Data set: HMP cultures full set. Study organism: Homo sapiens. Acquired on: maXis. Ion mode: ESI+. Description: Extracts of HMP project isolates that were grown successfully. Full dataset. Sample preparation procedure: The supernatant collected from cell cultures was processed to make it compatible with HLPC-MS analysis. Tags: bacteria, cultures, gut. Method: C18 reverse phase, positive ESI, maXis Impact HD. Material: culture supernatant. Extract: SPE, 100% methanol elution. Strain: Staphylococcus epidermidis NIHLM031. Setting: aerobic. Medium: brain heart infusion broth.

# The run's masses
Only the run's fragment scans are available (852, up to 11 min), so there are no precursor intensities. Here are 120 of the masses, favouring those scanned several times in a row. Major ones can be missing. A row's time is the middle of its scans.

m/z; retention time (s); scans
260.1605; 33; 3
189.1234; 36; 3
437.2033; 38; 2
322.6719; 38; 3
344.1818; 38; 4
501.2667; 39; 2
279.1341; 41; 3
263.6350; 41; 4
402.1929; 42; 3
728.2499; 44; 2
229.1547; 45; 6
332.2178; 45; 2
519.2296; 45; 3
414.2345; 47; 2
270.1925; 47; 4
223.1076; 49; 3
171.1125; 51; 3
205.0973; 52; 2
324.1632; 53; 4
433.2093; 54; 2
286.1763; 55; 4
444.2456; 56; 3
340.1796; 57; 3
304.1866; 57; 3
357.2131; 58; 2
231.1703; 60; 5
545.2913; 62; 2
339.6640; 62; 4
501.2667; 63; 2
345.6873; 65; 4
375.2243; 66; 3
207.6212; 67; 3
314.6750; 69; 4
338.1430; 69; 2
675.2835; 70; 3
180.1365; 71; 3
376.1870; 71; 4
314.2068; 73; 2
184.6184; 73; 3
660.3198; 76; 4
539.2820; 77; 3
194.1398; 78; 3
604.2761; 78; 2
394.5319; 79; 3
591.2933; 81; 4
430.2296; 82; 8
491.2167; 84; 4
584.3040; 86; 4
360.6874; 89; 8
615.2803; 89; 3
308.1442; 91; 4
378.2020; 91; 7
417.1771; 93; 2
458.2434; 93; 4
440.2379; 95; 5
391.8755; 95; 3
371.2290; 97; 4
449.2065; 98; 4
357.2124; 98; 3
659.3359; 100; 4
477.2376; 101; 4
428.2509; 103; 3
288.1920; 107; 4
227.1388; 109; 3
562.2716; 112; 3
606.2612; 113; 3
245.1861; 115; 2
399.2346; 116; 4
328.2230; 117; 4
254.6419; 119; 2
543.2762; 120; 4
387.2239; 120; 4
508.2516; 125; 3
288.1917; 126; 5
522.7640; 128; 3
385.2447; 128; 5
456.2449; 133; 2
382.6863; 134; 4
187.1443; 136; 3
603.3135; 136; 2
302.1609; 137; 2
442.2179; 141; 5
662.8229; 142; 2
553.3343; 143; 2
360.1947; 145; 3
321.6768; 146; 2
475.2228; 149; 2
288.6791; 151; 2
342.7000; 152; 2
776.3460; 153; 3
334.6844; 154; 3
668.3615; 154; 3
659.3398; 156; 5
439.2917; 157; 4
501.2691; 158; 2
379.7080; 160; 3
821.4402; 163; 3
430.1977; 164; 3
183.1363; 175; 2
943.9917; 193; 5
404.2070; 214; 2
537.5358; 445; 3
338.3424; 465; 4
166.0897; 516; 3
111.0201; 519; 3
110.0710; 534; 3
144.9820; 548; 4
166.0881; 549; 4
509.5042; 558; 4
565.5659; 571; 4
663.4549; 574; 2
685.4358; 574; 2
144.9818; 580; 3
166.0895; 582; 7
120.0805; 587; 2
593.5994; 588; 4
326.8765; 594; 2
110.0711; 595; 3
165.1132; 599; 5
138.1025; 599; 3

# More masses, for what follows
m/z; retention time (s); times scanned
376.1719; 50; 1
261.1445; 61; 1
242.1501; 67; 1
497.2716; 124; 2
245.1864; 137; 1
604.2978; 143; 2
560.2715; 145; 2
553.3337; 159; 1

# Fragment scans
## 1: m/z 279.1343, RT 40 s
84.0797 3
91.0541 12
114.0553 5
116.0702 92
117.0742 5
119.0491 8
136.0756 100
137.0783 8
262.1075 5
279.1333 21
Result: Putatively tyrosyl-proline (C14H18N2O4, [M+H]+): NC(Cc1ccc(O)cc1)C(=O)N1CCCC1C(=O)O.
Assigned peaks:
- 84.0797 = C5H10N+
- 91.0541 = C7H7+ benzyl/tropylium
- 114.0553 = C5H8NO2+ (piece *N1CCCC1C(=O)O)
- 116.0702 = C5H10NO2+ (piece *N1CCCC1C(=O)O)
- 119.0491 = C8H7O+
- 136.0756 = C8H10NO+ tyrosine immonium
- 262.1075 = C14H16NO4+ loss of NH3
- 279.1333 = precursor

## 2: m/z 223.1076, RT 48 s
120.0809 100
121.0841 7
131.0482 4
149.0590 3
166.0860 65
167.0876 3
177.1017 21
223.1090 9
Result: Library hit: Glycyl-L-phenylalanine; C11H14N2O3; [M+H]+; NCC(=O)NC(Cc1ccccc1)C(=O)O.
Assigned peaks:
- 120.0809 = C8H10N+ phenylalanine immonium
- 131.0482 = C9H7O+ loss of C2H8N2O2
- 149.0590 = C9H9O2+ (piece *C(Cc1ccccc1)C(=O)O)
- 166.0860 = C9H12NO2+ (piece *NC(Cc1ccccc1)C(=O)O)
- 177.1017 = C10H13N2O+ loss of CH2O2
- 223.1090 = precursor

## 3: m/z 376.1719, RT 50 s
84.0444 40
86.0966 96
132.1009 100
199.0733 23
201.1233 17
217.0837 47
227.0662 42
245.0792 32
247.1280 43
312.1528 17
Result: Tentatively Glu-Asp-Ile, CCC(C)C(NC(=O)C(CC(=O)O)NC(=O)C(N)CCC(=O)O)C(=O)O or a related isomer (C15H25N3O8, [M+H]+).
Ranked candidates for C15H25N3O8 [M+H]+:
- Glu-Asp-Ile, CCC(C)C(NC(=O)C(CC(=O)O)NC(=O)C(N)CCC(=O)O)C(=O)O, p=28%
- Glu-Asp-Leu, CC(C)CC(NC(=O)C(CC(=O)O)NC(=O)C(N)CCC(=O)O)C(=O)O, p=5%
- something else, p=67%
Assigned peaks:
- 84.0444 = C4H6NO+
- 86.0966 = C5H12N+
- 132.1009 = C6H14NO2+
- 199.0733 = C11H9N3O+•
- 201.1233 = C9H17N2O3+
- 227.0662 = C9H11N2O5+
- 247.1280 = C10H19N2O5+

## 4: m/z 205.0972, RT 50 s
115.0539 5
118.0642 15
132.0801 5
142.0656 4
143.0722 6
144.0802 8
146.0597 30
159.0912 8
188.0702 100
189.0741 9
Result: Putatively Tryptophan (C11H12N2O2, [M+H]+): NC(Cc1c[nH]c2ccccc12)C(=O)O Ambiguous: O=C(O)CNCc1c[nH]c2ccccc12 fits too.
Assigned peaks:
- 115.0539 = C9H7+ loss of C2H6N2O2
- 118.0642 = C8H8N+ loss of C3H5NO2
- 132.0801 = C9H10N+ loss of C2H3NO2
- 142.0656 = C10H8N+ loss of CH5NO2
- 144.0802 = C10H10N+ loss of CH3NO2
- 146.0597 = C9H8NO+ loss of C2H5NO
- 159.0912 = C10H11N2+ loss of CH2O2
- 188.0702 = C11H10NO2+ loss of NH3

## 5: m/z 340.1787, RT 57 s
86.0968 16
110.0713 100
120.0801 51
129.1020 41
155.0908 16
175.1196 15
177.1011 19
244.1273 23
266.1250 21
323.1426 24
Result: [M+H]+ of C18H21N5O2; probably Alogliptin, Cn1c(=O)cc(N2CCCC(N)C2)n(Cc2ccccc2C#N)c1=O or a near isomer. A better scan would help confirm this.
Ranked candidates for C18H21N5O2 [M+H]+:
- Alogliptin, Cn1c(=O)cc(N2CCCC(N)C2)n(Cc2ccccc2C#N)c1=O, p=42%
- something else, p=58%
Assigned peaks:
- 86.0968 = C5H12N+
- 110.0713 = C5H8N3+
- 120.0801 = C8H10N+
- 129.1020 = C6H13N2O+
- 175.1196 = C6H15N4O2+
- 177.1011 = C10H13N2O+

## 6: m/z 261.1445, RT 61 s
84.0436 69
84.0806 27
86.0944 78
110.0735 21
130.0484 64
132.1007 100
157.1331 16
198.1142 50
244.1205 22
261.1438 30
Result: Tentatively gamma-Glutamylleucine, CC(C)CC(NC(=O)CCC(N)C(=O)O)C(=O)O or a related isomer (C11H20N2O5, [M+H]+).

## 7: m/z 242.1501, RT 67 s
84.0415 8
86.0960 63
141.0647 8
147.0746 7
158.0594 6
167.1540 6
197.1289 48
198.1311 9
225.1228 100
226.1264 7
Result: Tentatively CC(C)CC1NC(=O)C(CCC(N)=O)NC1=O or a related isomer (C11H19N3O3, [M+H]+).
Assigned peaks:
- 86.0960 = C5H12N+
- 141.0647 = C6H9N2O2+
- 167.1540 = C10H19N2+ loss of CHNO3
- 197.1289 = C10H17N2O2+ loss of CH3NO
- 225.1228 = C11H17N2O3+ loss of NH3

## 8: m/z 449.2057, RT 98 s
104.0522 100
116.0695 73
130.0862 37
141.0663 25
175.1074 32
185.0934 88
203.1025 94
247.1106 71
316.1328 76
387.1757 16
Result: [M+H]+ of C18H32N4O7S; probably CSCCC(NC(=O)C(NC(=O)C(N)C(C)O)C(C)O)C(=O)N1CCCC1C(=O)O or a near isomer. Likely class: Carboxylic acids and derivatives.
Assigned peaks:
- 104.0522 = C4H10NS+
- 116.0695 = C5H10NO2+
- 130.0862 = C6H12NO2+
- 141.0663 = C6H9N2O2+
- 175.1074 = C7H15N2O3+
- 185.0934 = C11H11N3+•
- 203.1025 = C8H15N2O4+
- 247.1106 = C10H19N2O3S+
- 316.1328 = C13H22N3O4S+

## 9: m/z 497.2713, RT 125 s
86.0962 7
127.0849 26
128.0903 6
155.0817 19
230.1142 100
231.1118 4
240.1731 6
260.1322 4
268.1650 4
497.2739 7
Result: Tentatively CCC(C)C(NC(=O)C1CCCN1C(=O)CN)C(=O)N1CCCC1C(=O)NC(CC(N)=O)C(=O)O or a related isomer (C22H36N6O7, [M+H]+). Likely class: Polypeptides.
Assigned peaks:
- 86.0962 = C5H12N+
- 155.0817 = C7H11N2O2+
- 230.1142 = C9H16N3O4+
- 240.1731 = C17H22N+
- 268.1650 = C13H22N3O3+
- 497.2739 = precursor

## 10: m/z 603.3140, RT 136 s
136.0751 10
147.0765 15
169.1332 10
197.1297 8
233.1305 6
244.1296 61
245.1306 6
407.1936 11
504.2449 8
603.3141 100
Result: [M+H]+ of C29H42N6O8; probably CC(C)C(N)C(=O)N1CCCC1C(=O)NC(Cc1ccc(O)cc1)C(=O)N1CCCC1C(=O)NC(CCC(N)=O)C(=O)O or a near isomer.
Assigned peaks:
- 136.0751 = C8H10NO+
- 147.0765 = C5H11N2O3+
- 169.1332 = C9H17N2O+
- 197.1297 = C10H17N2O2+
- 233.1305 = C18H17+
- 244.1296 = C10H18N3O4+
- 504.2449 = C24H34N5O7+ loss of C5H9NO
- 603.3141 = precursor

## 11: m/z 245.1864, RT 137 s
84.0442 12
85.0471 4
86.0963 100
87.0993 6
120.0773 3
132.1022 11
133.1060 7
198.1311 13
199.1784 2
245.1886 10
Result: [M+H]+ of C12H24N2O3; probably Leucylleucine, CC(C)CC(N)C(=O)NC(CC(C)C)C(=O)O or a near isomer.
Ranked candidates for C12H24N2O3 [M+H]+:
- Leucylleucine, CC(C)CC(N)C(=O)NC(CC(C)C)C(=O)O, p=22%
- H-Leu-Ile-OH, CCC(C)C(NC(=O)C(N)CC(C)C)C(=O)O, p=11%
- H-Ile-Leu-OH, CCC(C)C(N)C(=O)NC(CC(C)C)C(=O)O, p=6%
- Isoleucylisoleucine, CCC(C)C(N)C(=O)NC(C(=O)O)C(C)CC, p=3%
- something else, p=58%
Assigned peaks:
- 84.0442 = C4H6NO+
- 86.0963 = C5H12N+
- 132.1022 = C6H14NO2+

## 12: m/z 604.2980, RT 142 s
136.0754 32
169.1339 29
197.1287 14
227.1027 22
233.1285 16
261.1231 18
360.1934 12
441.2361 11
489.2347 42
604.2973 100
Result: [M+H]+ of C29H41N5O9; probably beta-casochemotide-1, CC(C)C(NC(=O)C1CCCN1C(=O)C(N)Cc1ccc(O)cc1)C(=O)NC(CCC(=O)O)C(=O)N1CCCC1C(=O)O or a near isomer.
Assigned peaks:
- 136.0754 = C8H10NO+
- 169.1339 = C9H17N2O+
- 197.1287 = C10H17N2O2+
- 227.1027 = C10H15N2O4+
- 233.1285 = C13H17N2O2+
- 261.1231 = C14H17N2O3+
- 489.2347 = C24H33N4O7+
- 604.2973 = precursor

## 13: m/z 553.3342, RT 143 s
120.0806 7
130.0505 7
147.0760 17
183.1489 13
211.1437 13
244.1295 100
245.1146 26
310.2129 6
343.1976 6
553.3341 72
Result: Tentatively CC(C)CC(N)C(=O)N1CCCC1C(=O)NC(C(=O)N1CCCC1C(=O)NC(CCC(N)=O)C(=O)O)C(C)C or a related isomer (C26H44N6O7, [M+H]+).
Assigned peaks:
- 120.0806 = C8H10N+
- 130.0505 = C5H8NO3+
- 147.0760 = C5H11N2O3+
- 183.1489 = C10H19N2O+
- 211.1437 = C11H19N2O2+
- 244.1295 = C10H18N3O4+
- 310.2129 = C16H28N3O3+
- 343.1976 = C15H27N4O5+
- 553.3341 = precursor

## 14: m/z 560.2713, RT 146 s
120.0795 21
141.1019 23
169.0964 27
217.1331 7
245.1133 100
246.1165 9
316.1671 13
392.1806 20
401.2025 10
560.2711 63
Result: [M+H]+ of C27H37N5O8; probably CC(N)C(=O)N1CCCC1C(=O)NC(Cc1ccccc1)C(=O)N1CCCC1C(=O)NC(CCC(=O)O)C(=O)O or a near isomer.
Assigned peaks:
- 120.0795 = C8H10N+
- 141.1019 = C7H13N2O+
- 169.0964 = C8H13N2O2+
- 217.1331 = C13H17N2O+
- 245.1133 = C10H17N2O5+
- 392.1806 = C19H26N3O6+
- 401.2025 = C17H29N4O7+
- 560.2711 = precursor

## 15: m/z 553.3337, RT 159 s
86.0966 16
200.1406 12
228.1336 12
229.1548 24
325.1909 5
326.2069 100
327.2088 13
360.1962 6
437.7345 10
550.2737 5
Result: Tentatively CCC(C)C(NC(=O)C(N)CC(N)=O)C(=O)N1CCCC1C(=O)N1CCCC1C(=O)NC(CC(C)C)C(=O)O or a related isomer (C26H44N6O7, [M+H]+).
Ranked candidates for C26H44N6O7 [M+H]+:
- CCC(C)C(NC(=O)C(N)CC(N)=O)C(=O)N1CCCC1C(=O)N1CCCC1C(=O)NC(CC(C)C)C(=O)O, p=36%
- CCC(C)C(NC(=O)C1CCCN1C(=O)C1CCCN1C(=O)C(NC(=O)C(N)CC(N)=O)C(C)CC)C(=O)O (in silico), p=5%
- CC(C)CC(NC(=O)C1CCCN1C(=O)C1CCCN1C(=O)C(NC(=O)C(N)CCC(N)=O)C(C)C)C(=O)O (in silico), p=3%
- something else, p=56%
Assigned peaks:
- 86.0966 = C5H12N+
- 228.1336 = C10H18N3O3+
- 229.1548 = C11H21N2O3+
- 326.2069 = C16H28N3O4+

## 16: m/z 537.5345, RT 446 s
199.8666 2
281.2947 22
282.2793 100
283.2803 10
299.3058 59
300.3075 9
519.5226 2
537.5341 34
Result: Tentatively N-[2-(hexadecanoylamino)ethyl]hexadecanamide, CCCCCCCCCCCCCCCC(=O)NCCNC(=O)CCCCCCCCCCCCCCC or a related isomer (C34H68N2O2, [M+H]+). Likely class: Fatty Acyls.
Assigned peaks:
- 281.2947 = C18H37N2+
- 282.2793 = C18H36NO+
- 299.3058 = C18H39N2O+
- 537.5341 = precursor

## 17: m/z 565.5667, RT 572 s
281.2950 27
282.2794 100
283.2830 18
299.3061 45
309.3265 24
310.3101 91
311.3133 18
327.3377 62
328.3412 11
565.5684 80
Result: [M+H]+ of C36H72N2O2; probably N-[2-(hexadecanoylamino)ethyl]octadecanamide, CCCCCCCCCCCCCCCCCC(=O)NCCNC(=O)CCCCCCCCCCCCCCC or a near isomer. Likely class: Fatty Acyls.
Assigned peaks:
- 281.2950 = C18H37N2+
- 282.2794 = C18H36NO+
- 299.3061 = C18H39N2O+
- 309.3265 = C20H41N2+
- 310.3101 = C20H40NO+
- 327.3377 = C20H43N2O+
- 565.5684 = precursor

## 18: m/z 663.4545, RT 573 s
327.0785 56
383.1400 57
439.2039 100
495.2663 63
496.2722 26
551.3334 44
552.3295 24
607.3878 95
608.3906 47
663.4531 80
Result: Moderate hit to Tris(2,4-di-tert-butylphenyl)phosphate, CC(C)(C)c1ccc(OP(=O)(Oc2ccc(C(C)(C)C)cc2C(C)(C)C)Oc2ccc(C(C)(C)C)cc2C(C)(C)C)c(C(C)(C)C)c1; C42H63O4P as [M+H]+. The formula is firmer than the structure.
Assigned peaks:
- 383.1400 = C22H24O4P+
- 439.2039 = C26H32O4P+
- 495.2663 = C30H40O4P+
- 607.3878 = C38H56O4P+ loss of C4H8
- 663.4531 = precursor

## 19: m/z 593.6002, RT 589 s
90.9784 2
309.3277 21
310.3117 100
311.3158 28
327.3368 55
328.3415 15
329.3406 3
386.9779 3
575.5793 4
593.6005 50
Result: [M+H]+ of C38H76N2O2; probably CCCCCCCCCCCCCCCCCC(=O)NCCNC(=O)CCCCCCCCCCCCCCCCC or a near isomer.
Assigned peaks:
- 309.3277 = C20H41N2+
- 310.3117 = C20H40NO+
- 327.3368 = C20H43N2O+
- 593.6005 = precursor

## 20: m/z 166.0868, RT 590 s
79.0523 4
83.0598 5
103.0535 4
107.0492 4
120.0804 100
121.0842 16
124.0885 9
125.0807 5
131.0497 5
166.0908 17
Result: [M+H]+ of C9H11NO2, probably Phenylalanine, NC(Cc1ccccc1)C(=O)O. Likely class: Carboxylic acids and derivatives.
Ranked candidates for C9H11NO2 [M+H]+:
- Phenylalanine, NC(Cc1ccccc1)C(=O)O, p=88%
- something else, p=12%
Assigned peaks:
- 103.0535 = C8H7+ loss of CH5NO2
- 107.0492 = C7H7O+ loss of C2H5NO
- 120.0804 = C8H10N+ phenylalanine immonium
- 131.0497 = C9H7O+ loss of H2O + NH3

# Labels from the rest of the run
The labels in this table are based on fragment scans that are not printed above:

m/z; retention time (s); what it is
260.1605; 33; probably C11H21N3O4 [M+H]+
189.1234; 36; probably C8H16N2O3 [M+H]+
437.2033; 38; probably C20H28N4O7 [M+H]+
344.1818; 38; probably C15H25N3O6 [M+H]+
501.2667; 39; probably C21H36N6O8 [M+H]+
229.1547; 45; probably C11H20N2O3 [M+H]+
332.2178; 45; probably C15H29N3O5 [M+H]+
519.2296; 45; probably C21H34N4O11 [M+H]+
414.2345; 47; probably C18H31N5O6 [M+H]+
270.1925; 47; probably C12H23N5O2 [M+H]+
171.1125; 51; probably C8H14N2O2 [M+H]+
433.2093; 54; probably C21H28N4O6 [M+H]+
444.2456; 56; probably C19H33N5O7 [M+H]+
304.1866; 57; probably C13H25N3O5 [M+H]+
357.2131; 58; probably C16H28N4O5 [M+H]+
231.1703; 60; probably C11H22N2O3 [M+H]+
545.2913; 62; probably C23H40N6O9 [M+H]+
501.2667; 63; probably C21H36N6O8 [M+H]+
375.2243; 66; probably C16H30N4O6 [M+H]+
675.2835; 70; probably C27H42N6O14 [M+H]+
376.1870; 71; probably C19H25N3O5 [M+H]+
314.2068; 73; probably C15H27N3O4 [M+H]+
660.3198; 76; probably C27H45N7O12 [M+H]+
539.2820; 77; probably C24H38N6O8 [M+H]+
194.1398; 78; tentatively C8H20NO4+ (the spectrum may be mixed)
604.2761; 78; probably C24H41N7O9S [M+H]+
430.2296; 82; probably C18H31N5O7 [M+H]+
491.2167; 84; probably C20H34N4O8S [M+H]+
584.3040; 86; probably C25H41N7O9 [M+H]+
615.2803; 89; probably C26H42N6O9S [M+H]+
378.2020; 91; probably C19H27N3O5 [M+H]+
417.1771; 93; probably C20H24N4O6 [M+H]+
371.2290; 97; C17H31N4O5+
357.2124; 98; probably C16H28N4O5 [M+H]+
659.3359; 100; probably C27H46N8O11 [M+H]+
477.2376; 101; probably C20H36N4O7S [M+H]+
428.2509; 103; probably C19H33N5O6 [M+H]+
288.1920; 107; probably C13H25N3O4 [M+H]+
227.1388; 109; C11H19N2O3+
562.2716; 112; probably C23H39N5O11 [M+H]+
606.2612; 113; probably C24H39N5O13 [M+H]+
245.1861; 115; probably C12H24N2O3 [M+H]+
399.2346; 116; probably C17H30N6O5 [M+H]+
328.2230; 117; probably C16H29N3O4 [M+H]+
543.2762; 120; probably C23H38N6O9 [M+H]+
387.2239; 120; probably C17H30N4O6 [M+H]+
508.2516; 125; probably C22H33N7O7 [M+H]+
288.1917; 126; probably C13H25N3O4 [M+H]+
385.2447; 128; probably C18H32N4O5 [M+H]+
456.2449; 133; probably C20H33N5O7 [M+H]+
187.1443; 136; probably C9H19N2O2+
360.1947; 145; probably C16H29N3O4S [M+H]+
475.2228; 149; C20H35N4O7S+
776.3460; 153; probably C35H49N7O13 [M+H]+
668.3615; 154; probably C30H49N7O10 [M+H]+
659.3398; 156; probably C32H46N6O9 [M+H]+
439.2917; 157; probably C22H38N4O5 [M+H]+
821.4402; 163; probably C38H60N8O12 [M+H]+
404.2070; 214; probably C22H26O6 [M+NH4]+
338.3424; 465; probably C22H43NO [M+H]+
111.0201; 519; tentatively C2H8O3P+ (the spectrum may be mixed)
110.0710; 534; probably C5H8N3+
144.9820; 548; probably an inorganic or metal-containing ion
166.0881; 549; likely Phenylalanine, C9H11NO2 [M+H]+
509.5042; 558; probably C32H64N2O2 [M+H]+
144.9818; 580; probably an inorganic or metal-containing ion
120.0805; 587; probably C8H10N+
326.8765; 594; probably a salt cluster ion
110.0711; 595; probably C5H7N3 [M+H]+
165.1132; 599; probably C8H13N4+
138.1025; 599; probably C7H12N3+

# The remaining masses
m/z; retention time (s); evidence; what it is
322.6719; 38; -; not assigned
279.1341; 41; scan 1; putatively tyrosyl-proline, C14H18N2O4 [M+H]+
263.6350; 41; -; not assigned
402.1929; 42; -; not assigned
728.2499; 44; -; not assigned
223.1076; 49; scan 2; putatively Glycyl-L-phenylalanine, C11H14N2O3 [M+H]+
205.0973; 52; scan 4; putatively Tryptophan or an isomer, C11H12N2O2 [M+H]+
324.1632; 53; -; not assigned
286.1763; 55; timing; probably [M+H-H2O]+ of the molecule that gives 304.1866 (C13H25N3O5)
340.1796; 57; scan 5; likely Alogliptin or an isomer, C18H21N5O2 [M+H]+
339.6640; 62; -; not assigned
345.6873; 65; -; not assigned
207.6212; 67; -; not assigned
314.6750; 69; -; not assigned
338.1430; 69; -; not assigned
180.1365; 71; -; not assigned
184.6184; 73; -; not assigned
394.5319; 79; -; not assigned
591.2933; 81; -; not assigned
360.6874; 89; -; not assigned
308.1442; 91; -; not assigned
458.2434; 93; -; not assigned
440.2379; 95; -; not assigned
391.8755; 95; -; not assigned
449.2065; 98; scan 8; likely CSCCC(NC(=O)C(NC(=O)C(N)C(C)O)C(C)O)C(=O)N1CCCC1C(=O)O or an isomer, C18H32N4O7S [M+H]+
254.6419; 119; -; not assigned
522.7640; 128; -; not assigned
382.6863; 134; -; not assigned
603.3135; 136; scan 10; likely CC(C)C(N)C(=O)N1CCCC1C(=O)NC(Cc1ccc(O)cc1)C(=O)N1CCCC1C(=O)NC(CCC(N)=O)C(=O)O or an isomer, C29H42N6O8 [M+H]+
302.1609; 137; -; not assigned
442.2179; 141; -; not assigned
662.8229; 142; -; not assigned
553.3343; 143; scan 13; tentatively CC(C)CC(N)C(=O)N1CCCC1C(=O)NC(C(=O)N1CCCC1C(=O)NC(CCC(N)=O)C(=O)O)C(C)C or an isomer, C26H44N6O7 [M+H]+
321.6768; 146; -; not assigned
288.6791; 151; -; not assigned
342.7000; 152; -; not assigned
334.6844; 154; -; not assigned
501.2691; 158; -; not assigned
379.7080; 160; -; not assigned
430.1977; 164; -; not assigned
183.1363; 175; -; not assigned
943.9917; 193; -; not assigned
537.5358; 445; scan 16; tentatively N-[2-(hexadecanoylamino)ethyl]hexadecanamide or an isomer, C34H68N2O2 [M+H]+, usually a lab contaminant
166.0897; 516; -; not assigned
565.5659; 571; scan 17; likely N-[2-(hexadecanoylamino)ethyl]octadecanamide or an isomer, C36H72N2O2 [M+H]+, usually a lab contaminant
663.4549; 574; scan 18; tentatively Tris(2,4-di-tert-butylphenyl)phosphate or an isomer, C42H63O4P [M+H]+, usually a lab contaminant
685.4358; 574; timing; probably [M+Na]+ of the molecule that gives 663.4549 (tentatively Tris(2,4-di-tert-butylphenyl)phosphate or an isomer), usually a lab contaminant
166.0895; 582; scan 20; likely Phenylalanine, C9H11NO2 [M+H]+
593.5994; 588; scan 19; likely CCCCCCCCCCCCCCCCCC(=O)NCCNC(=O)CCCCCCCCCCCCCCCCC or an isomer, C38H76N2O2 [M+H]+, usually a lab contaminant
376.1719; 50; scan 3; tentatively Glu-Asp-Ile or an isomer, C15H25N3O8 [M+H]+
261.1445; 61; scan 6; tentatively gamma-Glutamylleucine or an isomer, C11H20N2O5 [M+H]+
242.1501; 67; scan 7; tentatively CC(C)CC1NC(=O)C(CCC(N)=O)NC1=O or an isomer, C11H19N3O3 [M+H]+
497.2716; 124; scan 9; tentatively CCC(C)C(NC(=O)C1CCCN1C(=O)CN)C(=O)N1CCCC1C(=O)NC(CC(N)=O)C(=O)O or an isomer, C22H36N6O7 [M+H]+
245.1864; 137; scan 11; likely Leucylleucine or an isomer, C12H24N2O3 [M+H]+
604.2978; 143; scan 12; likely beta-casochemotide-1 or an isomer, C29H41N5O9 [M+H]+
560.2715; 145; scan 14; likely CC(N)C(=O)N1CCCC1C(=O)NC(Cc1ccccc1)C(=O)N1CCCC1C(=O)NC(CCC(=O)O)C(=O)O or an isomer, C27H37N5O8 [M+H]+
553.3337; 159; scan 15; tentatively CCC(C)C(NC(=O)C(N)CC(N)=O)C(=O)N1CCCC1C(=O)N1CCCC1C(=O)NC(CC(C)C)C(=O)O or an isomer, C26H44N6O7 [M+H]+

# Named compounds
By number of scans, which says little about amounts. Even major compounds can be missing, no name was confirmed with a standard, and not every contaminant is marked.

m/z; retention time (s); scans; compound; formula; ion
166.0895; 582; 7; likely Phenylalanine; C9H11NO2; [M+H]+
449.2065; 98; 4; likely CSCCC(NC(=O)C(NC(=O)C(N)C(C)O)C(C)O)C(=O)N1CCCC1C(=O)O or an isomer; C18H32N4O7S; [M+H]+
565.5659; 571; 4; likely N-[2-(hexadecanoylamino)ethyl]octadecanamide or an isomer, usually a lab contaminant; C36H72N2O2; [M+H]+
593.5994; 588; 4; likely CCCCCCCCCCCCCCCCCC(=O)NCCNC(=O)CCCCCCCCCCCCCCCCC or an isomer, usually a lab contaminant; C38H76N2O2; [M+H]+
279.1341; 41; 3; putatively tyrosyl-proline; C14H18N2O4; [M+H]+
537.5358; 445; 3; tentatively N-[2-(hexadecanoylamino)ethyl]hexadecanamide or an isomer, usually a lab contaminant; C34H68N2O2; [M+H]+
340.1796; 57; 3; likely Alogliptin or an isomer; C18H21N5O2; [M+H]+
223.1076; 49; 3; putatively Glycyl-L-phenylalanine; C11H14N2O3; [M+H]+
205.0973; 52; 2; putatively Tryptophan or an isomer; C11H12N2O2; [M+H]+
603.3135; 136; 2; likely CC(C)C(N)C(=O)N1CCCC1C(=O)NC(Cc1ccc(O)cc1)C(=O)N1CCCC1C(=O)NC(CCC(N)=O)C(=O)O or an isomer; C29H42N6O8; [M+H]+
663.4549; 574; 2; tentatively Tris(2,4-di-tert-butylphenyl)phosphate or an isomer, usually a lab contaminant; C42H63O4P; [M+H]+
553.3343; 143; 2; tentatively CC(C)CC(N)C(=O)N1CCCC1C(=O)NC(C(=O)N1CCCC1C(=O)NC(CCC(N)=O)C(=O)O)C(C)C or an isomer; C26H44N6O7; [M+H]+
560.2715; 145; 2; likely CC(N)C(=O)N1CCCC1C(=O)NC(Cc1ccccc1)C(=O)N1CCCC1C(=O)NC(CCC(=O)O)C(=O)O or an isomer; C27H37N5O8; [M+H]+
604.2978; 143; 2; likely beta-casochemotide-1 or an isomer; C29H41N5O9; [M+H]+
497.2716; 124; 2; tentatively CCC(C)C(NC(=O)C1CCCN1C(=O)CN)C(=O)N1CCCC1C(=O)NC(CC(N)=O)C(=O)O or an isomer; C22H36N6O7; [M+H]+
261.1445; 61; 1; tentatively gamma-Glutamylleucine or an isomer; C11H20N2O5; [M+H]+
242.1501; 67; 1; tentatively CC(C)CC1NC(=O)C(CCC(N)=O)NC1=O or an isomer; C11H19N3O3; [M+H]+
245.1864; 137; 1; likely Leucylleucine or an isomer; C12H24N2O3; [M+H]+
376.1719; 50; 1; tentatively Glu-Asp-Ile or an isomer; C15H25N3O8; [M+H]+
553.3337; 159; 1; tentatively CCC(C)C(NC(=O)C(N)CC(N)=O)C(=O)N1CCCC1C(=O)N1CCCC1C(=O)NC(CC(C)C)C(=O)O or an isomer; C26H44N6O7; [M+H]+